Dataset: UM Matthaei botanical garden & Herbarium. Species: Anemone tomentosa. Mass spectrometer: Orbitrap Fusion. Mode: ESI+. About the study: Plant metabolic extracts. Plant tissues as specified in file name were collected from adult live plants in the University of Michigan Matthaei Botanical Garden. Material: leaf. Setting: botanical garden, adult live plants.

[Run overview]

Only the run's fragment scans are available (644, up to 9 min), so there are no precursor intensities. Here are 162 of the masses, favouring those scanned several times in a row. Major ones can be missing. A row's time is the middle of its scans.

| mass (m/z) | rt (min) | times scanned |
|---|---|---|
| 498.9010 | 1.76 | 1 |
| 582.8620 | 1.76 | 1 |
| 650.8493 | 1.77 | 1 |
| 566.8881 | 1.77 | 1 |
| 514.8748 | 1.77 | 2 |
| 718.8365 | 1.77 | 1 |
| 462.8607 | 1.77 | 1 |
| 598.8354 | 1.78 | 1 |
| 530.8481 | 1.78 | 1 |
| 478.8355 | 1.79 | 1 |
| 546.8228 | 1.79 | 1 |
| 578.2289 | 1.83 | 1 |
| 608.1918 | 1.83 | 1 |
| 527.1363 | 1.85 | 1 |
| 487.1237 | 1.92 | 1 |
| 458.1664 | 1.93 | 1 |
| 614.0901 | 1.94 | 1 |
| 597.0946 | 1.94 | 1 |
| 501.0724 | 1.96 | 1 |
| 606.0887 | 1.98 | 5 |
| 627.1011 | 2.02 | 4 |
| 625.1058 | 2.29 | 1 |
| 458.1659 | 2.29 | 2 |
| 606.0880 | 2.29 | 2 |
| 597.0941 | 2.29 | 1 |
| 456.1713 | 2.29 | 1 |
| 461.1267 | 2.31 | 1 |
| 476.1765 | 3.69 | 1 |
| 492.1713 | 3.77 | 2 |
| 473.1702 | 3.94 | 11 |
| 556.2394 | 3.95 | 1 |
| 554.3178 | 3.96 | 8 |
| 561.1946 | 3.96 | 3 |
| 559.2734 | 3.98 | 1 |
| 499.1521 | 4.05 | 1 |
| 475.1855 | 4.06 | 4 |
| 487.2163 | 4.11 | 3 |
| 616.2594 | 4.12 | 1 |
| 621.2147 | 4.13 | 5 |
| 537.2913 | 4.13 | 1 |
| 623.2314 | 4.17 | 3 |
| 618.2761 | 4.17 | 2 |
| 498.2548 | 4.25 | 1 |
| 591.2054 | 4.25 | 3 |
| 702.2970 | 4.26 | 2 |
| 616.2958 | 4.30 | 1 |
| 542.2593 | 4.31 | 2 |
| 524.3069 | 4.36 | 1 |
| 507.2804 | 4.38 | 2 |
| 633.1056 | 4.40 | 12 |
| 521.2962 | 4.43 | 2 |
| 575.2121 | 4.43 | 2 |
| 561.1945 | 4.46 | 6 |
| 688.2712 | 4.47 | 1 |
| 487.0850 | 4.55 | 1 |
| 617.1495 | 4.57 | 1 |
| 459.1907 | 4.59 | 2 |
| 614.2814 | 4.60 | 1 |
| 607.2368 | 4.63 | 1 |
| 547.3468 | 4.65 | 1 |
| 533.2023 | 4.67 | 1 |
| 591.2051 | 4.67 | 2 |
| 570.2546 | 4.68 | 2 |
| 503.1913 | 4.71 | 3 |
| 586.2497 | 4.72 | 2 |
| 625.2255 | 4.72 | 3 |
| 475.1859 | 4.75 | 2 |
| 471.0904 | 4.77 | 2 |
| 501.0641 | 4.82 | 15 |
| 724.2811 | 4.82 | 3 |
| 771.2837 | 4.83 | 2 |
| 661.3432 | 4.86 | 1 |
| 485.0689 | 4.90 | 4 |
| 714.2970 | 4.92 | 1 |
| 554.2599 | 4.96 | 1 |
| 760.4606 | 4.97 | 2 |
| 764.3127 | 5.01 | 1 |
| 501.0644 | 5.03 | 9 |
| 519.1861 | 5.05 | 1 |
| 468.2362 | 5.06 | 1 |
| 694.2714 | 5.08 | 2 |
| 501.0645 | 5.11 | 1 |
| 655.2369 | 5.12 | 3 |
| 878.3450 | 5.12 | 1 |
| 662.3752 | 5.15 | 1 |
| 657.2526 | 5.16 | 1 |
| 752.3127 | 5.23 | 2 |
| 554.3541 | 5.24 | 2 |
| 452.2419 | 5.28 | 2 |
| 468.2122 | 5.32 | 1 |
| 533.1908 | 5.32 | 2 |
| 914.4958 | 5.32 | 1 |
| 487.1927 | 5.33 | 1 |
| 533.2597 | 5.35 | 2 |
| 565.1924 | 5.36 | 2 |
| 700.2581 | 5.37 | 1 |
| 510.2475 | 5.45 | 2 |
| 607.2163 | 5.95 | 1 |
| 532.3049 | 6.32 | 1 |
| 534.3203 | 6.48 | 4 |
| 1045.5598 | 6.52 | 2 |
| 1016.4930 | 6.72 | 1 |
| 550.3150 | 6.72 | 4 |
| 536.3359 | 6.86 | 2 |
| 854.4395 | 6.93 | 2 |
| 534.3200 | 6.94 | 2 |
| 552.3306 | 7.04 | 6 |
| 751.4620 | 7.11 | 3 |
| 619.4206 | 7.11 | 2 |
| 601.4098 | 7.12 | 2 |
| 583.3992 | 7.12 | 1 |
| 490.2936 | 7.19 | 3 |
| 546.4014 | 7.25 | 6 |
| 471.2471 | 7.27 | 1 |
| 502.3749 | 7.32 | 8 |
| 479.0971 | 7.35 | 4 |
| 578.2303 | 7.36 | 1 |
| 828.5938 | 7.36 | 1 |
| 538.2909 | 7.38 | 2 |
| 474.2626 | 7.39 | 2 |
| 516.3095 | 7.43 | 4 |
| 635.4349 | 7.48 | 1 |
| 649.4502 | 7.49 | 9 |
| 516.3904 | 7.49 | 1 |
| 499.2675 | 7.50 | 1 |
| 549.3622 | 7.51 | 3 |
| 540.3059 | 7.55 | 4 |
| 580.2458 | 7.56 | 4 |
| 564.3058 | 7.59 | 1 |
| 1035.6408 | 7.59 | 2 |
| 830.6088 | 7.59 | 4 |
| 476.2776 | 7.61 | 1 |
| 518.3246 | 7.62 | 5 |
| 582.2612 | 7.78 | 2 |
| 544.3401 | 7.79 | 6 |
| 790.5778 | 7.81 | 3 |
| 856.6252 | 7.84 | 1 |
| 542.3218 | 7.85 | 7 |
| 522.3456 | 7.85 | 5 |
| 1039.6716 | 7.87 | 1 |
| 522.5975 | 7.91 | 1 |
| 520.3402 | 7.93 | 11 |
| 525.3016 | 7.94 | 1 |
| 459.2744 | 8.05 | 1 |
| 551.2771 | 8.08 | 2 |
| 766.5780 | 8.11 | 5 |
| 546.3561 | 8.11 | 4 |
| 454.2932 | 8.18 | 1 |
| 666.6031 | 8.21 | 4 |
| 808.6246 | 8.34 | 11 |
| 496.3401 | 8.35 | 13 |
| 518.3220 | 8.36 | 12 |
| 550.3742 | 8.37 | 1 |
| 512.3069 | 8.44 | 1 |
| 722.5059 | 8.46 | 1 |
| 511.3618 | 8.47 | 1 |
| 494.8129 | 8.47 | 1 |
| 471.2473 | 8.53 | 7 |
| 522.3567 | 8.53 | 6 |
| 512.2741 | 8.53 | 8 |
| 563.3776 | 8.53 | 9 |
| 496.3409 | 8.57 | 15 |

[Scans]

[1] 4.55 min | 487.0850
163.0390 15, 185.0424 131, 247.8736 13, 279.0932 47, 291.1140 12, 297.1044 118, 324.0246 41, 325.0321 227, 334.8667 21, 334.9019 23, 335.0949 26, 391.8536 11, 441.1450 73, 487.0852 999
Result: [M+Na]+ of C21H20O12; a weak lead is Hyperoside, O=c1c(OC2OC(CO)C(O)C(O)C2O)c(-c2ccc(O)c(O)c2)oc2cc(O)cc(O)c12 or something close to it. (p = 0.55). Class: Flavonoids.
Annotated peaks: 487.0852 = precursor; 325.0321 = C15H10NaO7+; 324.0246 = C15H9NaO7+•; 185.0424 = C6H10NaO5+; 163.0390 = C9H7O3+
Structure candidates for C21H20O12 [M+Na]+, most likely first: Hyperoside, O=c1c(OC2OC(CO)C(O)C(O)C2O)c(-c2ccc(O)c(O)c2)oc2cc(O)cc(O)c12 0.13; Isoquercitroside, O=c1c(OC2OC(C(O)CO)C(O)C2O)c(-c2ccc(O)c(O)c2)oc2cc(O)cc(O)c12 0.06; O=c1cc2oc(-c3ccc(O)c(O)c3)c(OC3OC(CO)C(O)C(O)C3O)c(O)c-2c(O)c1 0.04; Spiraeoside, O=c1c(O)c(-c2ccc(OC3OC(CO)C(O)C(O)C3O)c(O)c2)oc2cc(O)cc(O)c12 0.04; other 0.73

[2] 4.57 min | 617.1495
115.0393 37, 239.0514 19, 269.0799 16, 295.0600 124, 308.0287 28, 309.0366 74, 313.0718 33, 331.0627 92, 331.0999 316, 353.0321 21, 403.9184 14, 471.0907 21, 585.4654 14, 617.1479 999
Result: [M+Na]+ of C27H30O15; probably kaempferol-3-O-rutinoside, CC1OC(OCC2OC(Oc3c(-c4ccc(O)cc4)oc4cc(O)cc(O)c4c3=O)C(O)C(O)C2O)C(O)C(O)C1O or a near isomer. (p = 0.84). Class: Flavonoids.
Annotated peaks: 617.1479 = precursor; 471.0907 = C21H20NaO11+; 331.0627 = C20H11O5+; 313.0718 = C17H13O6+; 295.0600 = C15H12NaO5+; 269.0799 = C14H14NaO4+; 115.0393 = C5H7O3+

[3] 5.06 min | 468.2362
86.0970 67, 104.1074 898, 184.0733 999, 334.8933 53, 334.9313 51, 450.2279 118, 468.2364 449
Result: A weak lead: LPC 12:2;O2, C20H38NO9P, [M+H]+. (p = 0.57).
Annotated peaks: 468.2364 = precursor; 450.2279 = C20H37NO8P+; 184.0733 = C5H15NO4P+; 104.1074 = C5H14NO+; 86.0970 = C5H12N+

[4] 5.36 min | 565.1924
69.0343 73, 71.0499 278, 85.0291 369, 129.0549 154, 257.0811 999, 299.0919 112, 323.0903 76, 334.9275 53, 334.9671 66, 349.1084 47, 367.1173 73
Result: [M+H]+ of C27H32O13; a weak lead is CC1OC(OCC2OC(Oc3cc(O)c4c(c3)OC(c3ccccc3)CC4=O)C(O)C(O)C2O)C(O)C(O)C1O or something close to it. (p = 0.53).
Annotated peaks: 299.0919 = C17H15O5+; 257.0811 = C15H13O4+; 129.0549 = C6H9O3+; 85.0291 = C4H5O2+; 71.0499 = C4H7O+; 69.0343 = C4H5O+
Structure candidates for C27H32O13 [M+H]+, most likely first: CC1OC(OCC2OC(Oc3cc(O)c4c(c3)OC(c3ccccc3)CC4=O)C(O)C(O)C2O)C(O)C(O)C1O 0.33; Pinocembrin 7-rhamnosylglucoside, CC1OC(OC2C(Oc3cc(O)c4c(c3)OC(c3ccccc3)CC4=O)OC(CO)C(O)C2O)C(O)C(O)C1O 0.11; other 0.56

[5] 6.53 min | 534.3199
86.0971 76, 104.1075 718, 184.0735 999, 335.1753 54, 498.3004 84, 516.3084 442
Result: Likely the lipid PC 18:2 (C26H48NO8P, [M+H]+). (p = 0.87).
Annotated peaks: 516.3084 = C26H47NO7P+; 498.3004 = C26H45NO6P+; 184.0735 = C5H15NO4P+; 104.1075 = C5H14NO+; 86.0971 = C5H12N+

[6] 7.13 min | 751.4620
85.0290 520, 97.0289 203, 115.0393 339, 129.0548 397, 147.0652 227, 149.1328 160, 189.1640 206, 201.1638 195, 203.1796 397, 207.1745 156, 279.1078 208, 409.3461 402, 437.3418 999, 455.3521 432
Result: [M+H]+, C41H66O12, CC1OC(OC2C(OC3CCC4(C)C(CCC5(C)C4CC=C4C6CC(C)(C)CCC6(C(=O)O)CCC45C)C3(C)CO)OCC(O)C2O)C(O)C(O)C1O, alpha-Hederin [level 2] Stereochemistry is not determined. Compound class: Lipids and lipid-like molecules / Prenol lipids.
Annotated peaks: 455.3521 = C30H47O3+; 437.3418 = C30H45O2+; 279.1078 = C11H19O8+; 207.1745 = C14H23O+; 203.1796 = C15H23+; 201.1638 = C15H21+; 189.1640 = C14H21+; 149.1328 = C11H17+; 147.0652 = C6H11O4+; 129.0548 = C6H9O3+; 115.0393 = C5H7O3+; 97.0289 = C5H5O2+; 85.0290 = C4H5O2+

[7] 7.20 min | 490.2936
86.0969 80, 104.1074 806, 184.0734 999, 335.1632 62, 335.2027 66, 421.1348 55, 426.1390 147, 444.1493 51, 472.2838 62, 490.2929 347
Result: Lipid: LPC 16:3 (C24H44NO7P, [M+H]+). The chain is known only by its carbons and double bonds.
Annotated peaks: 490.2929 = precursor; 472.2838 = C24H43NO6P+; 335.1632 = C15H28O6P+; 184.0734 = C5H15NO4P+; 104.1074 = C5H14NO+; 86.0969 = C5H12N+

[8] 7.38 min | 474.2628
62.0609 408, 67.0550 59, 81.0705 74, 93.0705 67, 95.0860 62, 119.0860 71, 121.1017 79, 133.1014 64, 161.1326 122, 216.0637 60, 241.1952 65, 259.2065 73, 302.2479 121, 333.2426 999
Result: Lipid: LPE 18:4 (C23H40NO7P, [M+H]+). Double-bond position and branching are not determined.
Annotated peaks: 333.2426 = C21H33O3+; 302.2479 = C20H32NO+; 259.2065 = C18H27O+; 241.1952 = C18H25+; 216.0637 = C5H15NO6P+; 161.1326 = C12H17+; 133.1014 = C10H13+; 121.1017 = C9H13+; 119.0860 = C9H11+; 95.0860 = C7H11+; 93.0705 = C7H9+; 81.0705 = C6H9+; 67.0550 = C5H7+; 62.0609 = C2H8NO+

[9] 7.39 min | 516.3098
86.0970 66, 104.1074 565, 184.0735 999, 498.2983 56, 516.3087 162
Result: Lipid: LPC 18:4 (C26H46NO7P, [M+H]+).
Annotated peaks: 516.3087 = precursor; 498.2983 = C26H45NO6P+; 184.0735 = C5H15NO4P+; 104.1074 = C5H14NO+; 86.0970 = C5H12N+

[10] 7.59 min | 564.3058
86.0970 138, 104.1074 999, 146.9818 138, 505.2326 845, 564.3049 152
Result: A weak lead: LPC 20:5, C28H48NO7P, [M+Na]+. (p = 0.50).
Annotated peaks: 564.3049 = precursor; 505.2326 = C25H39NaO7P+; 146.9818 = C2H5NaO4P+; 104.1074 = C5H14NO+; 86.0970 = C5H12N+

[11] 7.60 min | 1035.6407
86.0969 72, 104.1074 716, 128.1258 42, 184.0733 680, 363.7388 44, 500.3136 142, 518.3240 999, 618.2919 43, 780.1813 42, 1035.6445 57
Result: Likely the lipid LPC 18:3 (C26H48NO7P, [2M+H]+). Another ion of the same compound would help confirm this. (p = 0.83).
Annotated peaks: 1035.6445 = precursor; 104.1074 = C5H14NO+; 86.0969 = C5H12N+

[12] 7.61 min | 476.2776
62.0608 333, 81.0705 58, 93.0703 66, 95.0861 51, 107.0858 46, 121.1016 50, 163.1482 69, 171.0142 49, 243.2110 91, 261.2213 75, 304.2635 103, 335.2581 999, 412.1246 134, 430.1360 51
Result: Lipid: LPE 18:3 (C23H42NO7P, [M+H]+).
Annotated peaks: 335.2581 = C21H35O3+; 304.2635 = C20H34NO+; 261.2213 = C18H29O+; 243.2110 = C18H27+; 163.1482 = C12H19+; 121.1016 = C9H13+; 107.0858 = C8H11+; 95.0861 = C7H11+; 93.0703 = C7H9+; 81.0705 = C6H9+; 62.0608 = C2H8NO+

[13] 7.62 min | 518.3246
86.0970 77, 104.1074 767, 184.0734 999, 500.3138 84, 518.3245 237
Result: Elutes with scan 11, and the two masses fit one molecule, C26H48NO7P, as [2M+H]+ there and [M+H]+ here. LPC 18:3, C26H48NO7P, [M+H]+; lysophosphatidylcholine by its class-specific fragments.
Annotated peaks: 518.3245 = precursor; 500.3138 = C26H47NO6P+; 184.0734 = C5H15NO4P+; 104.1074 = C5H14NO+; 86.0970 = C5H12N+

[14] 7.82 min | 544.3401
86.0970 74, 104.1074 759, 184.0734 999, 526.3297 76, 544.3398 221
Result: lysophosphatidylcholine; LPC 20:4; C28H50NO7P; [M+H]+. The chain is known only by its carbons and double bonds.
Annotated peaks: 544.3398 = precursor; 526.3297 = C28H49NO6P+; 184.0734 = C5H15NO4P+; 104.1074 = C5H14NO+; 86.0970 = C5H12N+

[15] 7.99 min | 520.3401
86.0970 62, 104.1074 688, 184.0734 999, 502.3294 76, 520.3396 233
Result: Lipid: LPC 18:2 (C26H50NO7P, [M+H]+). The chain is known only by its carbons and double bonds.
Annotated peaks: 520.3396 = precursor; 502.3294 = C26H49NO6P+; 184.0734 = C5H15NO4P+; 104.1074 = C5H14NO+; 86.0970 = C5H12N+

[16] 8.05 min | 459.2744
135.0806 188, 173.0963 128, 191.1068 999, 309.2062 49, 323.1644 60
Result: Likely CCCCOCCOCC(O)COc1ccc(C(C)(C)c2ccc(OCC3CO3)cc2)cc1 (C27H38O6, [M+H]+). (p = 0.71).
Annotated peaks: 309.2062 = C18H29O4+ (piece *C(C)(C)c1ccc(OCC(O)COCCOCCCC)cc1); 191.1068 = C12H15O2+ (piece *C(C)(C)c1ccc(OCC2CO2)cc1); 173.0963 = C12H13O+; 135.0806 = C9H11O+
Structure candidates for C27H38O6 [M+H]+, most likely first: CCCCOCCOCC(O)COc1ccc(C(C)(C)c2ccc(OCC3CO3)cc2)cc1 0.71; other 0.29

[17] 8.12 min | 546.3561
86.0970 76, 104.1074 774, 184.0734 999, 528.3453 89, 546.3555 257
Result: Level 3: LPC 20:3 | C28H52NO7P | [M+H]+. The chain is known only by its carbons and double bonds.
Annotated peaks: 546.3555 = precursor; 528.3453 = C28H51NO6P+; 184.0734 = C5H15NO4P+; 104.1074 = C5H14NO+; 86.0970 = C5H12N+

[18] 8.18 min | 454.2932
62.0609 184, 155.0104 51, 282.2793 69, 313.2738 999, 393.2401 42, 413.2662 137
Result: lysophosphatidylethanolamine; LPE 16:0; C21H44NO7P; [M+H]+.
Annotated peaks: 393.2401 = C19H38O6P+; 313.2738 = C19H37O3+; 282.2793 = C18H36NO+; 155.0104 = C3H8O5P+; 62.0609 = C2H8NO+

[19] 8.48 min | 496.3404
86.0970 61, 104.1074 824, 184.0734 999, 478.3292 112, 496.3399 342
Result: LPC 16:0, C24H50NO7P, [M+H]+; lysophosphatidylcholine by its class-specific fragments.
Annotated peaks: 496.3399 = precursor; 478.3292 = C24H49NO6P+; 184.0734 = C5H15NO4P+; 104.1074 = C5H14NO+; 86.0970 = C5H12N+

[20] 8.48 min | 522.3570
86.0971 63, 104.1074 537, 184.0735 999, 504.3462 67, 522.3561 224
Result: [M+H]+ of LPC 18:1, C26H52NO7P (rule-based lipid annotation).
Annotated peaks: 522.3561 = precursor; 504.3462 = C26H51NO6P+; 184.0735 = C5H15NO4P+; 104.1074 = C5H14NO+; 86.0971 = C5H12N+

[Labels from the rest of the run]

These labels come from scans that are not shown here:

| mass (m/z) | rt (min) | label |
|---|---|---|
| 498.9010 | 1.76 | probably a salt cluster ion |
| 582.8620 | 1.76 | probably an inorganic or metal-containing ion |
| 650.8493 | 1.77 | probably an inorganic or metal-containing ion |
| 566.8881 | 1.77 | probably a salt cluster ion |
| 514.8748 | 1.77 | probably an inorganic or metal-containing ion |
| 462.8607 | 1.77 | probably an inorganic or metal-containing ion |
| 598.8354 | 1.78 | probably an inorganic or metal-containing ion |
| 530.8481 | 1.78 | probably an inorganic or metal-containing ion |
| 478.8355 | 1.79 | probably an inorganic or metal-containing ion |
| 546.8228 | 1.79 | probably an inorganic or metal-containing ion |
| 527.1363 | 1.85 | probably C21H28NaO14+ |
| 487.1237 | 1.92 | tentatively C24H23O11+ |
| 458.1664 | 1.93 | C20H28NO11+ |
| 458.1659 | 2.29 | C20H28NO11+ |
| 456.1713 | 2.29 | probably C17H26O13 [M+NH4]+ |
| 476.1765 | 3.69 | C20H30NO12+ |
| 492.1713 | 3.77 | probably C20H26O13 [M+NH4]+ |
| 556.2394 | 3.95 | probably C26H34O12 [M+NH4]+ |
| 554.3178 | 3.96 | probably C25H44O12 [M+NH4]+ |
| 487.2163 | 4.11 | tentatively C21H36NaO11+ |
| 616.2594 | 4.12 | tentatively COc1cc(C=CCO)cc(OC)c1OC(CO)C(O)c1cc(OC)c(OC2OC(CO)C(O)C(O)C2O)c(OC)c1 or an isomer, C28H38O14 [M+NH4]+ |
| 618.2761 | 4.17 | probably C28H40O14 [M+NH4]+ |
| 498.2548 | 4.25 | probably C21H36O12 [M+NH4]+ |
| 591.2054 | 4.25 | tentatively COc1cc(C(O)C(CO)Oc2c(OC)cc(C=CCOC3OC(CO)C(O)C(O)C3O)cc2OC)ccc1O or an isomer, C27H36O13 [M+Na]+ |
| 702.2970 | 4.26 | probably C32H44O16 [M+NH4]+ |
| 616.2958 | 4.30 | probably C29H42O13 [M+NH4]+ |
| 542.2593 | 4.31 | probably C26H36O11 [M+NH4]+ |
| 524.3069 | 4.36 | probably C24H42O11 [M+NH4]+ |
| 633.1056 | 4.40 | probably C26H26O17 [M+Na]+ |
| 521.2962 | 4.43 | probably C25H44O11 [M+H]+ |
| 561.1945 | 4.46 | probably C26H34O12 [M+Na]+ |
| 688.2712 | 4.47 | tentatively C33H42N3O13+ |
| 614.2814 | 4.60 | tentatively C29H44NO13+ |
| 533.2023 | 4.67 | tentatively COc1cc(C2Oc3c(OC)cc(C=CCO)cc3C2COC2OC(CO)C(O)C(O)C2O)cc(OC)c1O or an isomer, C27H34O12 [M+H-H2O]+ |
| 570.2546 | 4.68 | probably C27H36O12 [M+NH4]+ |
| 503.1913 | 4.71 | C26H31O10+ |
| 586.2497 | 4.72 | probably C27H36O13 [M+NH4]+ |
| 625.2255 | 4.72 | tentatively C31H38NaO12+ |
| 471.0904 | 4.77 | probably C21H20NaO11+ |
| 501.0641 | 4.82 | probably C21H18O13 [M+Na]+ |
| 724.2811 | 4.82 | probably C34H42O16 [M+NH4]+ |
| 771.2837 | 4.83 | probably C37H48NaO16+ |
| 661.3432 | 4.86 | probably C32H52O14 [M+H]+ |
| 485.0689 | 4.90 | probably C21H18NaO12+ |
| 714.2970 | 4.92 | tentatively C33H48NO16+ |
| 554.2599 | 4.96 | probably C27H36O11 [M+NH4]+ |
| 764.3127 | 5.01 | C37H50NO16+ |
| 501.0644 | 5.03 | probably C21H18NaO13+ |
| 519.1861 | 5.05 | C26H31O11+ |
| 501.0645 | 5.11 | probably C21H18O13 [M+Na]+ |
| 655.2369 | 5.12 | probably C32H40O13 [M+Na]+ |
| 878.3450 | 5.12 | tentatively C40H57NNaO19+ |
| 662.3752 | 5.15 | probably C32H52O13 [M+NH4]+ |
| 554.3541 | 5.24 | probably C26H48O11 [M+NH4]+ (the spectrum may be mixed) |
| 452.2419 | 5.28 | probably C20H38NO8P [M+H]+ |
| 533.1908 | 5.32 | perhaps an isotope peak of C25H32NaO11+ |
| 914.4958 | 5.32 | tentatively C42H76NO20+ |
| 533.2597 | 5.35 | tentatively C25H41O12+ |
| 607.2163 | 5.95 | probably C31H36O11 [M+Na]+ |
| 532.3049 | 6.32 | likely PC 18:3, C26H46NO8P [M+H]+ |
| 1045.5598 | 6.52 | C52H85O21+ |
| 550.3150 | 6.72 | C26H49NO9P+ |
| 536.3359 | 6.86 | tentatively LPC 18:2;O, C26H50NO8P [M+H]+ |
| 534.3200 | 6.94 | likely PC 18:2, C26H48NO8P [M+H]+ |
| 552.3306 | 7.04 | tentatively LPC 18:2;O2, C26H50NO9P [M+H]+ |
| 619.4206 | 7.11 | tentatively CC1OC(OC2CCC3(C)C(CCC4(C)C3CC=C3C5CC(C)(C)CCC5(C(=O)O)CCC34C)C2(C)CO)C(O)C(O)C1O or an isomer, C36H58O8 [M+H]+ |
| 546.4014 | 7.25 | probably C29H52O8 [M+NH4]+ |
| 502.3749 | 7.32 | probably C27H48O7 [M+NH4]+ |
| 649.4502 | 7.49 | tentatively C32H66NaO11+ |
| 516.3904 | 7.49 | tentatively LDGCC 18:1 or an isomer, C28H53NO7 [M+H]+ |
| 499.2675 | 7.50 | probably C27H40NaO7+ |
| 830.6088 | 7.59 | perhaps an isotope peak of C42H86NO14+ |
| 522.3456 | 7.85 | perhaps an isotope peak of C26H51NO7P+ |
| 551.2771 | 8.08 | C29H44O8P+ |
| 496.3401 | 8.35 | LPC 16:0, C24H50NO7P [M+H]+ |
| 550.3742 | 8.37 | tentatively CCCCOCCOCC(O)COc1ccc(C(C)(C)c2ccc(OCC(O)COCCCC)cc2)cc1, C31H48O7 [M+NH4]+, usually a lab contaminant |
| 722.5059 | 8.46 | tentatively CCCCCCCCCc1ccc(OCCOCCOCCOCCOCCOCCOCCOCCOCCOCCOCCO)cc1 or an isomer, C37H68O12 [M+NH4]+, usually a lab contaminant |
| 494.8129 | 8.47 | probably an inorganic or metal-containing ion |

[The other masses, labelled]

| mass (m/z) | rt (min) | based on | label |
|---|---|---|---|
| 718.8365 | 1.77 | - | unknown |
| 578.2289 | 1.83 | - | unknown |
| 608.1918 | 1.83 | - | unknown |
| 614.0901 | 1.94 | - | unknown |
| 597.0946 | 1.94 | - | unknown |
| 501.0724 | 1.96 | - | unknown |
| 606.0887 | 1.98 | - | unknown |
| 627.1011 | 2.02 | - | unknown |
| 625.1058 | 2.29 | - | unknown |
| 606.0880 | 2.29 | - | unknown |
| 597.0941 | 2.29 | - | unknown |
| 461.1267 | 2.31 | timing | probably [M+Na]+ of the molecule that gives 456.1713 (C17H26O13) |
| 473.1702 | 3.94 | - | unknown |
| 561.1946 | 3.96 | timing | probably [M+Na]+ of the molecule that gives 556.2394 (C26H34O12) |
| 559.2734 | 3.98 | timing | probably [M+Na]+ of the molecule that gives 554.3178 (C25H44O12) |
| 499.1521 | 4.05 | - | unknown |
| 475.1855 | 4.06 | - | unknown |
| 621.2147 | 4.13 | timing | probably [M+Na]+ of the molecule that gives 616.2594 (C28H38O14) |
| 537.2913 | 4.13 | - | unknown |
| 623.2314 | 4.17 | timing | probably [M+Na]+ of the molecule that gives 618.2761 (C28H40O14) |
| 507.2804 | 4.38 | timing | probably [M+H]+ of the molecule that gives 524.3069 (C24H42O11) |
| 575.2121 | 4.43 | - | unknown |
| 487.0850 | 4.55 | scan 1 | tentatively Hyperoside or an isomer, C21H20O12 [M+Na]+ |
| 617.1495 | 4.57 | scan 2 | likely kaempferol-3-O-rutinoside or an isomer, C27H30O15 [M+Na]+ |
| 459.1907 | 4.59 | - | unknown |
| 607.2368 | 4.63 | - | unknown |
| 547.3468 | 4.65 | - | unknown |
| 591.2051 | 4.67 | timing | probably [M+Na]+ of the molecule that gives 586.2497 (C27H36O13) |
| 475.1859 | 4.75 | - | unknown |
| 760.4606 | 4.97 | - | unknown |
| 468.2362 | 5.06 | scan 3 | tentatively LPC 12:2;O2, C20H38NO9P [M+H]+ |
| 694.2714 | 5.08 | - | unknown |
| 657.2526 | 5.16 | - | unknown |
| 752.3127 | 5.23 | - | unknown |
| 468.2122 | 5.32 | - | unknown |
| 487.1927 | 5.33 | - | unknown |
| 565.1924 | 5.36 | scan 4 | tentatively CC1OC(OCC2OC(Oc3cc(O)c4c(c3)OC(c3ccccc3)CC4=O)C(O)C(O)C2O)C(O)C(O)C1O or an isomer, C27H32O13 [M+H]+ |
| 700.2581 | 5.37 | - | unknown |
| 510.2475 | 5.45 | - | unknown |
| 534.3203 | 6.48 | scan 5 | likely PC 18:2, C26H48NO8P [M+H]+ |
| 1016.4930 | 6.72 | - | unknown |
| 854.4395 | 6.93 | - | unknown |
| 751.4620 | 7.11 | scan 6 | putatively alpha-Hederin or an isomer, C41H66O12 [M+H]+ |
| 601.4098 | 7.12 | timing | probably [M+H-H2O]+ of the molecule that gives 619.4206 (C36H58O8) |
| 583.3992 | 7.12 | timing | probably [M+H-2H2O]+ of the molecule that gives 619.4206 (C36H58O8) |
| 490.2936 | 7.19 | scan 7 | LPC 16:3, C24H44NO7P [M+H]+ |
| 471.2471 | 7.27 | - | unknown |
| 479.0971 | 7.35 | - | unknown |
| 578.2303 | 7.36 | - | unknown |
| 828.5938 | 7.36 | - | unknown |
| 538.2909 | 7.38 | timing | probably [M+Na]+ of the molecule that gives 516.3095 (LPC 18:4) |
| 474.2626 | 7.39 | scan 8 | LPE 18:4, C23H40NO7P [M+H]+ |
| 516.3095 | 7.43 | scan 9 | LPC 18:4, C26H46NO7P [M+H]+ |
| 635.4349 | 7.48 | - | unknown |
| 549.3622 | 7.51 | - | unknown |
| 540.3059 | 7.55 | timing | probably [M+Na]+ of the molecule that gives 518.3246 (LPC 18:3) |
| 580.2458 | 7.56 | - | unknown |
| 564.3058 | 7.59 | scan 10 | tentatively LPC 20:5, C28H48NO7P [M+Na]+ |
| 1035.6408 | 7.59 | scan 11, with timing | probably [2M+H]+ of the molecule that gives 518.3246 (LPC 18:3) |
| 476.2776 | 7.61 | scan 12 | LPE 18:3, C23H42NO7P [M+H]+ |
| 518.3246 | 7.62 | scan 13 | LPC 18:3, C26H48NO7P [M+H]+ |
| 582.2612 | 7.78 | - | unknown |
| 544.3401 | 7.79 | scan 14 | LPC 20:4, C28H50NO7P [M+H]+ |
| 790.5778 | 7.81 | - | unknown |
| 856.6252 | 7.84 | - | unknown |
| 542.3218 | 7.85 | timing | probably [M+Na]+ of the molecule that gives 520.3402 (LPC 18:2) |
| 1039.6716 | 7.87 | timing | probably [2M+H]+ of the molecule that gives 520.3402 (LPC 18:2) |
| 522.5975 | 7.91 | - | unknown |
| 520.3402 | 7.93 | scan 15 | LPC 18:2, C26H50NO7P [M+H]+ |
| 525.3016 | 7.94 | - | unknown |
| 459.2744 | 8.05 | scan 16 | likely CCCCOCCOCC(O)COc1ccc(C(C)(C)c2ccc(OCC3CO3)cc2)cc1, C27H38O6 [M+H]+, usually a lab contaminant |
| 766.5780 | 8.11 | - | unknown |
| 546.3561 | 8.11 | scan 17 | LPC 20:3, C28H52NO7P [M+H]+ |
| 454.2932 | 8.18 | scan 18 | LPE 16:0, C21H44NO7P [M+H]+ |
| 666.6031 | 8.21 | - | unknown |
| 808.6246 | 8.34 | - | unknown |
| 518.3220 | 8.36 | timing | probably [M+Na]+ of the molecule that gives 496.3401 (LPC 16:0) |
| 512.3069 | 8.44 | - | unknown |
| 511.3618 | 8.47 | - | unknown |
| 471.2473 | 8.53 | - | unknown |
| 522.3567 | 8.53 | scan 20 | LPC 18:1, C26H52NO7P [M+H]+ |
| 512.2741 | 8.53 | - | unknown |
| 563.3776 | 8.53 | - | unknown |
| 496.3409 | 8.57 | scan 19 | LPC 16:0, C24H50NO7P [M+H]+ |

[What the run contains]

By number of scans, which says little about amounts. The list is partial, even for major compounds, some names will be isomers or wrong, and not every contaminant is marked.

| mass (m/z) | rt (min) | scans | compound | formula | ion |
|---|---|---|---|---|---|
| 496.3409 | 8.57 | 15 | LPC 16:0 | C24H50NO7P | [M+H]+ |
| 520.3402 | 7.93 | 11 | LPC 18:2 | C26H50NO7P | [M+H]+ |
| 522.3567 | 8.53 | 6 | LPC 18:1 | C26H52NO7P | [M+H]+ |
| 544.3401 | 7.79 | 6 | LPC 20:4 | C28H50NO7P | [M+H]+ |
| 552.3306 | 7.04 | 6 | tentatively LPC 18:2;O2 | C26H50NO9P | [M+H]+ |
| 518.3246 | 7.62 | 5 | LPC 18:3 | C26H48NO7P | [M+H]+ |
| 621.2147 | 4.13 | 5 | tentatively COc1cc(C=CCO)cc(OC)c1OC(CO)C(O)c1cc(OC)c(OC2OC(CO)C(O)C(O)C2O)c(OC)c1 or an isomer | C28H38O14 | probably [M+Na]+ |
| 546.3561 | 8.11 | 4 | LPC 20:3 | C28H52NO7P | [M+H]+ |
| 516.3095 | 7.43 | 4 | LPC 18:4 | C26H46NO7P | [M+H]+ |
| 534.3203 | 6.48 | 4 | likely PC 18:2 | C26H48NO8P | [M+H]+ |
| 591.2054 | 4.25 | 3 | tentatively COc1cc(C(O)C(CO)Oc2c(OC)cc(C=CCOC3OC(CO)C(O)C(O)C3O)cc2OC)ccc1O or an isomer | C27H36O13 | [M+Na]+ |
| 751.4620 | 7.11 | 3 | putatively alpha-Hederin or an isomer | C41H66O12 | [M+H]+ |
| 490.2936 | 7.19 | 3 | LPC 16:3 | C24H44NO7P | [M+H]+ |
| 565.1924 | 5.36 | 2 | tentatively CC1OC(OCC2OC(Oc3cc(O)c4c(c3)OC(c3ccccc3)CC4=O)C(O)C(O)C2O)C(O)C(O)C1O or an isomer | C27H32O13 | [M+H]+ |
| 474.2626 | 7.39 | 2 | LPE 18:4 | C23H40NO7P | [M+H]+ |
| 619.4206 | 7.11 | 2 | tentatively CC1OC(OC2CCC3(C)C(CCC4(C)C3CC=C3C5CC(C)(C)CCC5(C(=O)O)CCC34C)C2(C)CO)C(O)C(O)C1O or an isomer | C36H58O8 | [M+H]+ |
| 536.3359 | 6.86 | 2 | tentatively LPC 18:2;O | C26H50NO8P | [M+H]+ |
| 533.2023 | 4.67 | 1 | tentatively COc1cc(C2Oc3c(OC)cc(C=CCO)cc3C2COC2OC(CO)C(O)C(O)C2O)cc(OC)c1O or an isomer | C27H34O12 | [M+H-H2O]+ |
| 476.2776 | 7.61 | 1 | LPE 18:3 | C23H42NO7P | [M+H]+ |
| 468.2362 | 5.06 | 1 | tentatively LPC 12:2;O2 | C20H38NO9P | [M+H]+ |
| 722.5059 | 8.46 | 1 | tentatively CCCCCCCCCc1ccc(OCCOCCOCCOCCOCCOCCOCCOCCOCCOCCOCCO)cc1 or an isomer, usually a lab contaminant | C37H68O12 | [M+NH4]+ |
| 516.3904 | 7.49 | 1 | tentatively LDGCC 18:1 or an isomer | C28H53NO7 | [M+H]+ |
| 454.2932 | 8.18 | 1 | LPE 16:0 | C21H44NO7P | [M+H]+ |
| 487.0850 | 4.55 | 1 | tentatively Hyperoside or an isomer | C21H20O12 | [M+Na]+ |
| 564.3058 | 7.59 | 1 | tentatively LPC 20:5 | C28H48NO7P | [M+Na]+ |
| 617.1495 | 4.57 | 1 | likely kaempferol-3-O-rutinoside or an isomer | C27H30O15 | [M+Na]+ |
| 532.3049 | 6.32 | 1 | likely PC 18:3 | C26H46NO8P | [M+H]+ |
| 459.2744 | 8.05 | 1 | likely CCCCOCCOCC(O)COc1ccc(C(C)(C)c2ccc(OCC3CO3)cc2)cc1, usually a lab contaminant | C27H38O6 | [M+H]+ |
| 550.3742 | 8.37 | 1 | tentatively CCCCOCCOCC(O)COc1ccc(C(C)(C)c2ccc(OCC(O)COCCCC)cc2)cc1, usually a lab contaminant | C31H48O7 | [M+NH4]+ |